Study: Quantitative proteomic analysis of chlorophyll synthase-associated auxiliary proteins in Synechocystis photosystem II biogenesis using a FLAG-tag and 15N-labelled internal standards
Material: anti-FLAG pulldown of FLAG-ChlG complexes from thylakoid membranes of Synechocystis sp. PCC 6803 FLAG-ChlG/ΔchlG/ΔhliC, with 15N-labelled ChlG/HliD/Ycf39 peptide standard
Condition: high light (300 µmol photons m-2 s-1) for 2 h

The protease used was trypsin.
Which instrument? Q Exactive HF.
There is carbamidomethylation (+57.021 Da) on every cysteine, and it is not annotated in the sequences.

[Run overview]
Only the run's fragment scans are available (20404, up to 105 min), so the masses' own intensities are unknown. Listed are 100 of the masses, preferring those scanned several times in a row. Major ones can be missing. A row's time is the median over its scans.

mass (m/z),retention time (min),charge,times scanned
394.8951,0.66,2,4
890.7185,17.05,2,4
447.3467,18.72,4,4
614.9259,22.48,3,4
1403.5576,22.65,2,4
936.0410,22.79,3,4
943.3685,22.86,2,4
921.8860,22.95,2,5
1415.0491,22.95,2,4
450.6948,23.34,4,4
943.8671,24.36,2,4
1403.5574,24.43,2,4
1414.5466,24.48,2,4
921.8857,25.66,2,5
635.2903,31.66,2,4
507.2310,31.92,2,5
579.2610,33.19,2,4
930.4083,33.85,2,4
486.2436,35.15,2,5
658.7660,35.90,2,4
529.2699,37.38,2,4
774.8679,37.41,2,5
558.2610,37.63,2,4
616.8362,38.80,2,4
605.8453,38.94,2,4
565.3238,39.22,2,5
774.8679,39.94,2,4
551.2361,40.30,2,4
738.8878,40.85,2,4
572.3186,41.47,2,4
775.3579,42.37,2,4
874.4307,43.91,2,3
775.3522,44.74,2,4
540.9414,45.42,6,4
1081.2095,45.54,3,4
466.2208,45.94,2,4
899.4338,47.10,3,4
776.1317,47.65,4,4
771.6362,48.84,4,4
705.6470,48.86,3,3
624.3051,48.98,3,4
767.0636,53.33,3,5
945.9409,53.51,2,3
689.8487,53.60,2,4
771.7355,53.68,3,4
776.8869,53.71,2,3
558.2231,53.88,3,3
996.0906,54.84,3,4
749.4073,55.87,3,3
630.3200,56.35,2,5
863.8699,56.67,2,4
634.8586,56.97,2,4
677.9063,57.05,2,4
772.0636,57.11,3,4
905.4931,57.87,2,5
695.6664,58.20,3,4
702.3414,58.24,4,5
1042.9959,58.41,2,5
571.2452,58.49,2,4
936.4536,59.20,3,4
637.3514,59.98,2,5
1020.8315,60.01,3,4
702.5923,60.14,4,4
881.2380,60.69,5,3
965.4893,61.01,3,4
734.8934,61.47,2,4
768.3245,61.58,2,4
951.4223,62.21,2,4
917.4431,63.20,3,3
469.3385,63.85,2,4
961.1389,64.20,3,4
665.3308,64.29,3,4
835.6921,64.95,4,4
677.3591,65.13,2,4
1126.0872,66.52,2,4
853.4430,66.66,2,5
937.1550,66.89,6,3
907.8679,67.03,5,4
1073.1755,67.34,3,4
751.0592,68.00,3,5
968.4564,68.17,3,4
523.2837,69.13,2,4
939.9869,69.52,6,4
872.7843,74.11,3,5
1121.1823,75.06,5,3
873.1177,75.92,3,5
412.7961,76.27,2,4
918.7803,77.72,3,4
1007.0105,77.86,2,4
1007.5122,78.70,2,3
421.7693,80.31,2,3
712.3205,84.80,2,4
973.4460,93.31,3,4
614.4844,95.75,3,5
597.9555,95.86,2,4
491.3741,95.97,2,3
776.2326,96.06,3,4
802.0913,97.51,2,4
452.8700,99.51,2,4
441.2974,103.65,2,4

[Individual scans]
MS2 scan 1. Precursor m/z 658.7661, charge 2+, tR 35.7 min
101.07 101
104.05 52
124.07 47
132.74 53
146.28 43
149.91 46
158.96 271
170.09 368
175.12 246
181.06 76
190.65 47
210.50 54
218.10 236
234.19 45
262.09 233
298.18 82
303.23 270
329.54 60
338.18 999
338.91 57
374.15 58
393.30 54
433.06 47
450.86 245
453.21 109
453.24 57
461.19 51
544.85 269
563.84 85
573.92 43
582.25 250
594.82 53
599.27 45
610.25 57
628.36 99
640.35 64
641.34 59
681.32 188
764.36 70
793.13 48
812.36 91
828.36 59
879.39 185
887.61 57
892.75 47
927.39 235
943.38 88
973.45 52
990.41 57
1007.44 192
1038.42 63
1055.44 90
Proposed sequence: NM(ox)QDMVEDYR (almost certain)
Fragment matches:
101.07,imm(Q)
104.05,imm(M)
175.12,y1
262.09,b2
338.18,y2
453.21,y3
582.25,y4
681.32,y5
812.36,y6
927.39,y7
1038.42,y8-NH3
1055.44,y8

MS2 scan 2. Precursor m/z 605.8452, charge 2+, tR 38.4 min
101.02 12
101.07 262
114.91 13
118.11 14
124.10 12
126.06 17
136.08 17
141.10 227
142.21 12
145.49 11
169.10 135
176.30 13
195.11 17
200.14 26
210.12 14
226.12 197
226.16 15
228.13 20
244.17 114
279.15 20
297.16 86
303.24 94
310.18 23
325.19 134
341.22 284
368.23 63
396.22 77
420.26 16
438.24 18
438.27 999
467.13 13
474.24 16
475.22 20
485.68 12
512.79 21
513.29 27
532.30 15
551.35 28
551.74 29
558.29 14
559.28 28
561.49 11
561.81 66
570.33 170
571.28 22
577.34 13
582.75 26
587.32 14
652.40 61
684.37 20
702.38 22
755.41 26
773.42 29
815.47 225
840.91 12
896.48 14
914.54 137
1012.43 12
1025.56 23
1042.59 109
Proposed sequence: APQVYTIPPPK (almost certain)
Fragment matches:
101.07,imm(Q)
136.08,imm(Y)
141.10,a2
169.10,b2
195.11,int PP
200.14,int QV-CO
226.12,int PQ
226.16,y2-H2O
228.13,int QV
244.17,y2
279.15,b3-H2O
297.16,b3
325.19,int PQV
341.22,y3
368.23,a4
396.22,b4
420.26,y4-H2O
438.27,y4
512.79,y9-H2O++
513.29,y9-H2O++ isotope
551.35,y5
559.28,b5
561.81,y10-NH3++
570.33,y10++
652.40,y6
702.38,int PQVYTI
755.41,b7-H2O
773.42,b7
815.47,y7
914.54,y8
1025.56,y9-NH3
1042.59,y9

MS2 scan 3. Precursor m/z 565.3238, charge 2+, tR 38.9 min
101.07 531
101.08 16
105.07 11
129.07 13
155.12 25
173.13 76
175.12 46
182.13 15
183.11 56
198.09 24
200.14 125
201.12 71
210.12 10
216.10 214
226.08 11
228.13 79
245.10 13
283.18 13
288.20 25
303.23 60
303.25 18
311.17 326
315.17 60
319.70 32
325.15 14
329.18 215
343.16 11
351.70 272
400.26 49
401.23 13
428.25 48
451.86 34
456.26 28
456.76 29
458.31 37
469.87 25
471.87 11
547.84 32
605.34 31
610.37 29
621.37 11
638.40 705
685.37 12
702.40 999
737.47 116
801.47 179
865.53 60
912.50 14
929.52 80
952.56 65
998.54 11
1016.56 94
Proposed sequence: ISQVPM(ox)AVLR (almost certain)
Fragment matches:
101.07,imm(Q)
173.13,a2
175.12,y1
183.11,b2-H2O
198.09,int SQ-H2O
200.14,int QV-CO
201.12,b2
216.10,int SQ
228.13,int QV
245.10,int PM(ox)
288.20,y2
311.17,b3-H2O
315.17,int SQV
319.70,y6-CH4SO++
329.18,b3
351.70,y6++
400.26,a4
401.23,y7++
428.25,b4
458.31,y4
605.34,y5
638.40,y6-CH4SO
685.37,y6-NH3
702.40,y6
737.47,y7-CH4SO
801.47,y7
865.53,y8-CH4SO
912.50,y8-NH3
929.52,y8
952.56,y9-CH4SO
1016.56,y9

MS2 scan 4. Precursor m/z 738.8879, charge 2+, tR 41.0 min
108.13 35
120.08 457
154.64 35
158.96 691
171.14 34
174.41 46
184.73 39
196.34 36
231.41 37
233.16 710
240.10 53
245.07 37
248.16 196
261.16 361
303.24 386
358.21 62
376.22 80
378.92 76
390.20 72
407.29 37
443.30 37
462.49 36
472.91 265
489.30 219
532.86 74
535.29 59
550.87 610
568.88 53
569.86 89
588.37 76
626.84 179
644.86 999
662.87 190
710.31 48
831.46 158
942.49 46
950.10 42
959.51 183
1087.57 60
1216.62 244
Proposed sequence: FLEQQNQVLETK (highly likely)
Fragment matches:
120.08,imm(F)
233.16,a2
248.16,y2
261.16,b2
390.20,b3
535.29,y9-H2O++
831.46,y7
942.49,y8-NH3
959.51,y8
1087.57,y9
1216.62,y10

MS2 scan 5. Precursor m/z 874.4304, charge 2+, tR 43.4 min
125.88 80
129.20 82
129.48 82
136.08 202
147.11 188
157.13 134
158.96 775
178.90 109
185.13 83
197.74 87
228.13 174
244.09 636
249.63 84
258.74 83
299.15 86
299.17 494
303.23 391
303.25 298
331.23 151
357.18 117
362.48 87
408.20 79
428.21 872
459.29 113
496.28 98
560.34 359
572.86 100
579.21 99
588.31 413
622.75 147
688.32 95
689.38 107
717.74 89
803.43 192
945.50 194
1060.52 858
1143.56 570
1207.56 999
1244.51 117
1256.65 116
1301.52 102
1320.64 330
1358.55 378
Proposed sequence: LANEIM(ox)DAANETGAAIK (almost certain)
Fragment matches:
147.11,y1
157.13,a2
185.13,b2
244.09,int NE
299.17,b3
331.23,y3
357.18,int NEI
428.21,b4
459.29,y5
560.34,y6
689.38,y7
803.43,y8
945.50,y10
1060.52,y11
1143.56,y12-CH4SO
1207.56,y12
1256.65,y13-CH4SO
1320.64,y13

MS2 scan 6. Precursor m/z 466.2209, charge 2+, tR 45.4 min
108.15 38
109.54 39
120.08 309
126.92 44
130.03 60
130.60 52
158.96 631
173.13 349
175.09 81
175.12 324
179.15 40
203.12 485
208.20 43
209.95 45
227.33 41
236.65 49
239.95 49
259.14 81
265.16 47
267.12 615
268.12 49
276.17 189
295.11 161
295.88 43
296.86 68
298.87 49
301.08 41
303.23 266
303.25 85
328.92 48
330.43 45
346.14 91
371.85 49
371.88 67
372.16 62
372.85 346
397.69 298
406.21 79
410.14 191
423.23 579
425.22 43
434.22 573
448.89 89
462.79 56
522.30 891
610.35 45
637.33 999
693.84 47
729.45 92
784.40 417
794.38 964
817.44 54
Proposed sequence: M(ox)FDVFTR (almost certain)
Fragment matches:
120.08,imm(F)
175.12,y1
259.14,y2-NH3
267.12,a2
276.17,y2
295.11,b2
346.14,b3-CH4SO
406.21,y3-NH3
410.14,b3
423.23,y3
434.22,p-CH4SO++
522.30,y4
637.33,y5
784.40,y6

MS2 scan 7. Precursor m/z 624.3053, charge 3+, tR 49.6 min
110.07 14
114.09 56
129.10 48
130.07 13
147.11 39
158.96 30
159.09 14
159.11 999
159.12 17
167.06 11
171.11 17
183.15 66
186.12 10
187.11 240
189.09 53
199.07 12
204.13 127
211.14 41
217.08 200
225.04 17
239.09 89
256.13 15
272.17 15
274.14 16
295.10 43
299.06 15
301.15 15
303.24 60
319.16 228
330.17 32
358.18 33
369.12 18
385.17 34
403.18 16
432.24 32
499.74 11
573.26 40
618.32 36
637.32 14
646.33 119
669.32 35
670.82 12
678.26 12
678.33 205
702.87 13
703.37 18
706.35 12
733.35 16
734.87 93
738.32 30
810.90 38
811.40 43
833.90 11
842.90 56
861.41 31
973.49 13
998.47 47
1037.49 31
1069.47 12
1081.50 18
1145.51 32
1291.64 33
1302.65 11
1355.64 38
Proposed sequence: SVSELPIM(ox)HQDWLN(deam)GK (almost certain)
Fragment matches:
110.07,imm(H)
129.10,y1-H2O
147.11,y1
159.09,imm(W)
159.11,a2
183.15,int LP-CO
186.12,y2-H2O
187.11,b2
189.09,int SE-CO
199.07,int SE-H2O
204.13,y2
211.14,int LP
217.08,int SE
256.13,b3-H2O
274.14,b3
301.15,y5-NH3++
319.16,y3
330.17,int SEL
358.18,int PIM(ox)
385.17,b4-H2O
403.18,b4
432.24,y4
499.74,y8++
573.26,y9++
618.32,y5
646.33,y11-CH4SO++
669.32,y11-H2O++
678.33,y11++
702.87,y12-CH4SO++
703.37,y12-CH4SO++ isotope
733.35,y6
734.87,y12++
738.32,int PIM(ox)HQD
810.90,y14-CH4SO++
811.40,y14-CH4SO++ isotope
833.90,y14-H2O++
842.90,y14++
861.41,y7
998.47,y8
1081.50,y9-CH4SO
1145.51,y9
1291.64,y11-CH4SO
1355.64,y11

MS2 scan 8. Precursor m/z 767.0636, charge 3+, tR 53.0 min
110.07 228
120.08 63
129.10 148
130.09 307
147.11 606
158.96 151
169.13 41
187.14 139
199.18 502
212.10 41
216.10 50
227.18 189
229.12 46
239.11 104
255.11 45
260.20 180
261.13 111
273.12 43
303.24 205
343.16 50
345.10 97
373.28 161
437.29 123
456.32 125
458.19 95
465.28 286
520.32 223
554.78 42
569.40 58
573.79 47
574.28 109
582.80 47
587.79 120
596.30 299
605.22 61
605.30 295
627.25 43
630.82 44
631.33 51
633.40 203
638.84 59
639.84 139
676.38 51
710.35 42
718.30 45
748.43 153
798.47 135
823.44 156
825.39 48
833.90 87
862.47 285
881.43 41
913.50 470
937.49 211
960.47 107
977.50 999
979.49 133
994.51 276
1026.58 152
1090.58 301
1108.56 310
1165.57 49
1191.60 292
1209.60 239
Proposed sequence: IITHPNFNGNTLDNDIM(ox)LIK (almost certain)
Fragment matches:
110.07,imm(H)
120.08,imm(F)
129.10,y1-H2O
130.09,y1-NH3
147.11,y1
187.14,y3++
199.18,a2
212.10,int PN
216.10,int NT
227.18,b2
229.12,int LD
239.11,int TH
255.11,int GNT-H2O
260.20,y2
261.13,int IM(ox)
273.12,int GNT
343.16,int LDN
345.10,int DND
373.28,y3
437.29,a4
456.32,y4-CH4SO
458.19,int LDND
465.28,b4
520.32,y4
554.78,b10++
569.40,y5-CH4SO
596.30,b11-H2O++
605.30,b11++
633.40,y5
676.38,b6
710.35,b13-H2O++
748.43,y6
798.47,y7-CH4SO
823.44,b7
825.39,b15-NH3++
833.90,b15++
862.47,y7
881.43,b16-H2O++
913.50,y8-CH4SO
937.49,b8
960.47,y8-NH3
977.50,y8
994.51,b9
1026.58,y9-CH4SO
1090.58,y9
1108.56,b10
1191.60,b11-H2O
1209.60,b11

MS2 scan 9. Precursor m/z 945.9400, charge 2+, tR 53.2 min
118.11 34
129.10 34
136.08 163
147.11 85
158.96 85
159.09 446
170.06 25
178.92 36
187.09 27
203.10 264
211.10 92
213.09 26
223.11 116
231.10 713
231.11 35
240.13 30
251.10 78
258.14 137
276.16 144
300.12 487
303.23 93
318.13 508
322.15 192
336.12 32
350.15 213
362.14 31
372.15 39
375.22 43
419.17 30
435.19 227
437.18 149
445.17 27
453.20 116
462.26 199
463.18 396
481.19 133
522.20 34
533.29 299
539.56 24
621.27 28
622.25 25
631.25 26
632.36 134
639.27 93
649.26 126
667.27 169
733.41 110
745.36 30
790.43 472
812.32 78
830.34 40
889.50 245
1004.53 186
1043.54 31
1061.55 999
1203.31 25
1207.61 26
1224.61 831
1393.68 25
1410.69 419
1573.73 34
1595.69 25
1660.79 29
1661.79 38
Proposed sequence: TESYWYGDVGTVASVEK (almost certain)
Fragment matches:
129.10,y1-H2O
136.08,imm(Y)
147.11,y1
159.09,imm(W)
203.10,a2
213.09,b2-H2O
223.11,int SY-CO
231.10,b2
251.10,int SY
258.14,y2-H2O
276.16,y2
300.12,b3-H2O
318.13,b3
322.15,int YW-CO
336.12,int YGD
350.15,int YW
375.22,y3
419.17,int SYW-H2O
435.19,int YGDV
437.18,int SYW
453.20,a4
462.26,y4
463.18,b4-H2O
481.19,b4
522.20,int WYGD
533.29,y5
632.36,y6
639.27,a5
649.26,b5-H2O
667.27,b5
733.41,y7
790.43,y8
812.32,b6-H2O
830.34,b6
889.50,y9
1004.53,y10
1043.54,y11-H2O
1061.55,y11
1224.61,y12
1410.69,y13
1660.79,y15
1661.79,y15 isotope

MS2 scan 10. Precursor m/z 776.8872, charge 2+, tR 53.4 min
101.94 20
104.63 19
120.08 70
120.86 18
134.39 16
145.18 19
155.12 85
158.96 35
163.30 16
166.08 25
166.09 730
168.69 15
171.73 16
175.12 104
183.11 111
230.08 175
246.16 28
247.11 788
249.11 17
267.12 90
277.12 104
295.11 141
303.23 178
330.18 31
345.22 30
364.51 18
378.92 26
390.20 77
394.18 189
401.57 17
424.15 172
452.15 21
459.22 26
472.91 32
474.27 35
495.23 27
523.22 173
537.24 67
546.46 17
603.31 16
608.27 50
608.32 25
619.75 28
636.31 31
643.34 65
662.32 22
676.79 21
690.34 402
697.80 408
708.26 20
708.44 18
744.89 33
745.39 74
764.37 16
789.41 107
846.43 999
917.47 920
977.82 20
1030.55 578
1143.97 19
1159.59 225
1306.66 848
Proposed sequence: VM(ox)FELAGVSEEVAR (almost certain)
Fragment matches:
120.08,imm(F)
175.12,y1
183.11,b2-CH4SO
246.16,y2
247.11,b2
267.12,int M(ox)F-CO
277.12,int FE
295.11,int M(ox)F
330.18,b3-CH4SO
345.22,y3
390.20,int FEL
394.18,b3
424.15,int M(ox)FE
459.22,b4-CH4SO
474.27,y4
495.23,a4
523.22,b4
537.24,int M(ox)FEL
603.31,y5
636.31,b5
643.34,b6-CH4SO
690.34,y6
744.89,p-CH4SO++
764.37,b7
789.41,y7
846.43,y8
917.47,y9
1030.55,y10
1159.59,y11
1306.66,y12

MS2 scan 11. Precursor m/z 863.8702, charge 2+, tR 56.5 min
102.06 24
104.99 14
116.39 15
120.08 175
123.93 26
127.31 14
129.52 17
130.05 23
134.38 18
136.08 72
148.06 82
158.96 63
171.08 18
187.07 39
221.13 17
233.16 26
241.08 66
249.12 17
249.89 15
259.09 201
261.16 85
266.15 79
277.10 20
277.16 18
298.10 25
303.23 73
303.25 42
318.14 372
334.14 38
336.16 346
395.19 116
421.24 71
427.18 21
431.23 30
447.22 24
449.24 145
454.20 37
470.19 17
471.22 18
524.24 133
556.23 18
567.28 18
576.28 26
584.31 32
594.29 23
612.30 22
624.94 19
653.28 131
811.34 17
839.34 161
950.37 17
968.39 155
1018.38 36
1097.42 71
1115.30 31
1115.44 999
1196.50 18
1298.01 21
Proposed sequence: STFLYPPAEEEGEEE (highly likely)
Fragment matches:
102.06,imm(E)
120.08,imm(F)
130.05,y1-H2O
136.08,imm(Y)
148.06,y1
171.08,b2-H2O
187.07,int EG
221.13,int TF-CO
233.16,int FL-CO
249.12,int TF
259.09,y2-H2O
261.16,int FL
266.15,int PPA
277.10,y2
277.16,int LY
318.14,b3-H2O
336.16,b3
395.19,int PPAE
421.24,a4
427.18,int PAEE
431.23,b4-H2O
449.24,b4
524.24,int PPAEE
556.23,int PAEEE
584.31,a5
594.29,b5-H2O
612.30,b5
653.28,int PPAEEE
1018.38,y9
1097.42,y10-H2O
1115.44,y10

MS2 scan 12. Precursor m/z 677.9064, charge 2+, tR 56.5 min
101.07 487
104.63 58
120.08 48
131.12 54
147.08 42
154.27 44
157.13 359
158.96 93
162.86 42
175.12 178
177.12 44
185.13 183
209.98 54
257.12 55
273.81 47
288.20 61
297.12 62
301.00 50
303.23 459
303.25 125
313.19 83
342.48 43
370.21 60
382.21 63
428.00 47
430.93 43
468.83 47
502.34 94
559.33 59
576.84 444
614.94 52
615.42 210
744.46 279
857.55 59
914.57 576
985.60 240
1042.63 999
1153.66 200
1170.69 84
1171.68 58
Proposed sequence: ALQGAGLEITLIR (almost certain)
Fragment matches:
101.07,imm(Q)
157.13,a2
175.12,y1
185.13,b2
257.12,int QGA
288.20,y2
313.19,b3
370.21,b4
502.34,y4
576.84,y11-H2O++
615.42,y5
744.46,y6
857.55,y7
914.57,y8
985.60,y9
1042.63,y10
1153.66,y11-NH3
1170.69,y11

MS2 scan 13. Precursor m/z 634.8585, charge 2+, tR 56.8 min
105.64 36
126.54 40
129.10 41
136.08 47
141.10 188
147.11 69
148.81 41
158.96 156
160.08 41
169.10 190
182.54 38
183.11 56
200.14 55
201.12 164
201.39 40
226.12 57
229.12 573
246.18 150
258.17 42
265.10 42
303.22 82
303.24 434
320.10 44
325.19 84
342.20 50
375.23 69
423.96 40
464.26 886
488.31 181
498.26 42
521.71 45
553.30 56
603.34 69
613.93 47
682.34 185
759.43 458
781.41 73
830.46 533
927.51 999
Proposed sequence: LDLPAGVDIEVK (almost certain)
Fragment matches:
129.10,y1-H2O
141.10,int PA-CO
147.11,y1
169.10,int PA
201.12,a2
226.12,int PAG
229.12,b2
246.18,y2
325.19,int PAGV
342.20,b3
375.23,y3
464.26,y9++
488.31,y4
553.30,int PAGVDI
603.34,y5
759.43,y7
781.41,b8
830.46,y8
927.51,y9

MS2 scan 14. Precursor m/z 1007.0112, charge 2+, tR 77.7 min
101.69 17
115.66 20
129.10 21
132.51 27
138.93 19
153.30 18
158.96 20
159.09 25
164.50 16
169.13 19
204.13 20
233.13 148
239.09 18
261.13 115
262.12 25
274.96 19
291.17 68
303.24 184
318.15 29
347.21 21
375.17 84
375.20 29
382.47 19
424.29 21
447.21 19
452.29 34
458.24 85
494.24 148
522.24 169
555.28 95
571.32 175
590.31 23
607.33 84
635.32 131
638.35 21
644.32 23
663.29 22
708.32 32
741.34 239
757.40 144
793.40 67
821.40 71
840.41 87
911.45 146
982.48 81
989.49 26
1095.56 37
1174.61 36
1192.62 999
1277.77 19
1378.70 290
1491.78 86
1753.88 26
Proposed sequence: M(ox)LGGFLWPLAAVGEYTSGK (almost certain)
Fragment matches:
129.10,y1-H2O
159.09,imm(W)
204.13,y2
233.13,a2
261.13,b2
262.12,int GGF
291.17,y3
318.15,b3
375.17,b4
375.20,int LGGF
452.29,int PLAAV
458.24,b5-CH4SO
494.24,a5
522.24,b5
555.28,y5
571.32,b6-CH4SO
607.33,a6
635.32,b6
741.34,y7
757.40,b7-CH4SO
793.40,a7
821.40,b7
840.41,y8
911.45,y9
982.48,y10
1095.56,y11
1174.61,y12-H2O
1192.62,y12
1378.70,y13
1491.78,y14

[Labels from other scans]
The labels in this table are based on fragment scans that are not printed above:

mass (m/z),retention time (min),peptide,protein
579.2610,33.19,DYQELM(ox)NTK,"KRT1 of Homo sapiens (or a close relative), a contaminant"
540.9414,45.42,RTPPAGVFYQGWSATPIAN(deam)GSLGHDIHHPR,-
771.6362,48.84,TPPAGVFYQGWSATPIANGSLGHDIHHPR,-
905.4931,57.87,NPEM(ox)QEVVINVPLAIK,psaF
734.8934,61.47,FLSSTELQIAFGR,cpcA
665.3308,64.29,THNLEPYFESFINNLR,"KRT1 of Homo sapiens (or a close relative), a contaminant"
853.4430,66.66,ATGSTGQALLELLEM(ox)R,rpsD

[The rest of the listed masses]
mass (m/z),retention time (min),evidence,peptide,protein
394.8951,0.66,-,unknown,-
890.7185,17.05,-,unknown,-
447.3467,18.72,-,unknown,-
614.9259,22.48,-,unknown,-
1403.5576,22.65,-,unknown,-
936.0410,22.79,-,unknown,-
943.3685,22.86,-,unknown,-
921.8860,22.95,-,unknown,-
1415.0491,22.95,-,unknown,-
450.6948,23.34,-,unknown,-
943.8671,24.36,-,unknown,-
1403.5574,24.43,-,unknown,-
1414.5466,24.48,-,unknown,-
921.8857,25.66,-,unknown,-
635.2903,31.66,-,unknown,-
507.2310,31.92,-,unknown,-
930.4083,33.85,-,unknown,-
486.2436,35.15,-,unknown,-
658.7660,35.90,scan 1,NM(ox)QDMVEDYR,"KRT1 of Homo sapiens (or a close relative), a contaminant"
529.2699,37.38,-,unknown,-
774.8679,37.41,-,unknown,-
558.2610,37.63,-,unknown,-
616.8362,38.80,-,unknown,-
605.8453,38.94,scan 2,APQVYTIPPPK,-
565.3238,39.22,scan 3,ISQVPM(ox)AVLR,ycf39
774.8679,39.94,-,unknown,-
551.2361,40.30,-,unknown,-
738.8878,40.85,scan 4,FLEQQNQVLETK,-
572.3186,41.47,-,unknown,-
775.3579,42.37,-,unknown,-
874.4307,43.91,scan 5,LANEIM(ox)DAANETGAAIK,rpsG
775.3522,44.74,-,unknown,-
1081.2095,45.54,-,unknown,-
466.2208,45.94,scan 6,M(ox)FDVFTR,cpcB
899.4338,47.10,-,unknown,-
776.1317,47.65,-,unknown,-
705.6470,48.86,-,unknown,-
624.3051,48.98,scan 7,SVSELPIM(ox)HQDWLN(deam)GK,-
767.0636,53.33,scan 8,IITHPNFNGNTLDNDIM(ox)LIK,"Trypsin (P00761) of Sus scrofa, a contaminant"
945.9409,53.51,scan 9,TESYWYGDVGTVASVEK,psaE
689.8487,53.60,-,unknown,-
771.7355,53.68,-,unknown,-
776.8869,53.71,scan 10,VM(ox)FELAGVSEEVAR,rplP
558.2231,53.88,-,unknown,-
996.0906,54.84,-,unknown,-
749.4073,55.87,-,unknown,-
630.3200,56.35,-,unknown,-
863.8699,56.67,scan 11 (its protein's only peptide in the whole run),STFLYPPAEEEGEEE,rpmF (rests on one peptide)
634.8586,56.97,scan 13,LDLPAGVDIEVK,rpsJ
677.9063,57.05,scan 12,ALQGAGLEITLIR,rpsK
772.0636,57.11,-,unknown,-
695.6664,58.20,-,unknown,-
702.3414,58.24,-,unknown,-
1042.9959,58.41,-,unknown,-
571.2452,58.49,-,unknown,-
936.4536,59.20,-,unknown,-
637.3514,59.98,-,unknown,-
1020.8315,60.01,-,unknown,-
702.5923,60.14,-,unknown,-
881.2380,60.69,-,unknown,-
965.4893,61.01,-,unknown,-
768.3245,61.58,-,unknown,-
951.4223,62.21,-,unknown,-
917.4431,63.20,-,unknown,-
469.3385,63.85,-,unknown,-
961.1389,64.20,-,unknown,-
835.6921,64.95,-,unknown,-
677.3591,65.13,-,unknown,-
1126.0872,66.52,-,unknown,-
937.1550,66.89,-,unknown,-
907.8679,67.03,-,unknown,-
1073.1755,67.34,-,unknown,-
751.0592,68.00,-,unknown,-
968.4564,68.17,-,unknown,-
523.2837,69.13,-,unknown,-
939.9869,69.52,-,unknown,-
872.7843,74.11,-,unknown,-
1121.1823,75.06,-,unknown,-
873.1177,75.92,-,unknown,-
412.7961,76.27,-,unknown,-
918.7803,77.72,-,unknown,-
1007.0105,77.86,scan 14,M(ox)LGGFLWPLAAVGEYTSGK,psaF
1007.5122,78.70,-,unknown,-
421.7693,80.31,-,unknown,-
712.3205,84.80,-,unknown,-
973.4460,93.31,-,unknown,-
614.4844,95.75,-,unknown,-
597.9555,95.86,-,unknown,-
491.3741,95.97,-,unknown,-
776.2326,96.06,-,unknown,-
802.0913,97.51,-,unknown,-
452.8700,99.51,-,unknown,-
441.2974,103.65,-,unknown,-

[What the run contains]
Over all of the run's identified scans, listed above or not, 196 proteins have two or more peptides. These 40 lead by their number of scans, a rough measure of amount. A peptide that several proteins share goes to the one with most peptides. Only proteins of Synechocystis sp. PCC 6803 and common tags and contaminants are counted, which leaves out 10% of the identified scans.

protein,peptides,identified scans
"Keratin, type II cytoskeletal 1 (KRT1, P04264, Homo sapiens), a common contaminant",30,79
"Keratin, type I cytoskeletal 9 (KRT9, P35527, Homo sapiens), a common contaminant",23,52
"Keratin, type I cytoskeletal 10 (KRT10, P13645, Homo sapiens), a common contaminant",29,43
"Photosystem II assembly factor Ycf39 (ycf39, P74429)",18,41
"Keratin, type II cytoskeletal 2 epidermal (KRT2, P35908, Homo sapiens), a common contaminant",25,35
"ATP synthase subunit beta (atpD, P26527)",18,29
"Polyribonucleotide nucleotidyltransferase (pnp, P72659)",20,23
"Photosystem II CP47 reaction center protein (psbB, P05429)",11,22
"Large ribosomal subunit protein uL5 (rplE, P73308)",11,22
"Photosystem I reaction center subunit III (psaF, P29256)",7,22
"Keratin, type II cytoskeletal 5 (KRT5, P13647, Homo sapiens), a common contaminant",15,21
"Photosystem I P700 chlorophyll a apoprotein A2 (psaB, P29255)",11,21
"C-phycocyanin beta subunit (cpcB, Q54714)",9,21
"C-phycocyanin alpha subunit (cpcA, Q54715)",8,21
"Trypsin (P00761, Sus scrofa), a common contaminant",5,20
"Small ribosomal subunit protein bS1A (rps1A, P73530)",11,18
"Large ribosomal subunit protein uL1 (rplA, P36236)",8,18
"Small ribosomal subunit protein uS4 (rpsD, P48939)",8,18
"Ketol-acid reductoisomerase (NADP(+)) (ilvC, P29107)",12,17
"Photosystem II CP43 reaction center protein (psbC, P09193)",11,17
"Small ribosomal subunit protein uS11 (rpsK, P73298)",7,17
"ATP-dependent zinc metalloprotease FtsH 2 (ftsH2, Q55700)",15,16
"Small ribosomal subunit protein uS5 (rpsE, P73304)",11,16
"Small ribosomal subunit protein uS8 (rpsH, P73307)",7,16
"Large ribosomal subunit protein uL4 (rplD, P73319)",7,16
"Large ribosomal subunit protein uL2 (rplB, P73317)",11,15
"Small ribosomal subunit protein uS2 (rpsB, P74071)",11,15
"Photosystem I P700 chlorophyll a apoprotein A1 (psaA, P29254)",9,15
"ATP synthase subunit alpha (atpA, P27179)",12,14
"Keratin, type I cytoskeletal 14 (KRT14, P02533, Homo sapiens), a common contaminant",12,14
"Large ribosomal subunit protein uL6 (rplF, P73306)",7,14
"Large ribosomal subunit protein bL17 (rplQ, P73296)",7,14
"Small ribosomal subunit protein uS7 (rpsG, P74229)",6,14
"Small ribosomal subunit protein uS19 (rpsS, P73316)",5,14
"Small ribosomal subunit protein uS13 (rpsM, P73299)",10,13
"Large ribosomal subunit protein uL23 (rplW, P73318)",6,12
"Chaperonin GroEL 1 (groEL1, Q05972)",11,11
"Negative aliphatic amidase regulator (amiC, P74390)",11,11
"ATP-dependent zinc metalloprotease FtsH 3 (ftsH3, P72991)",9,11
"Photosystem I reaction center subunit II (psaD, P19569)",6,11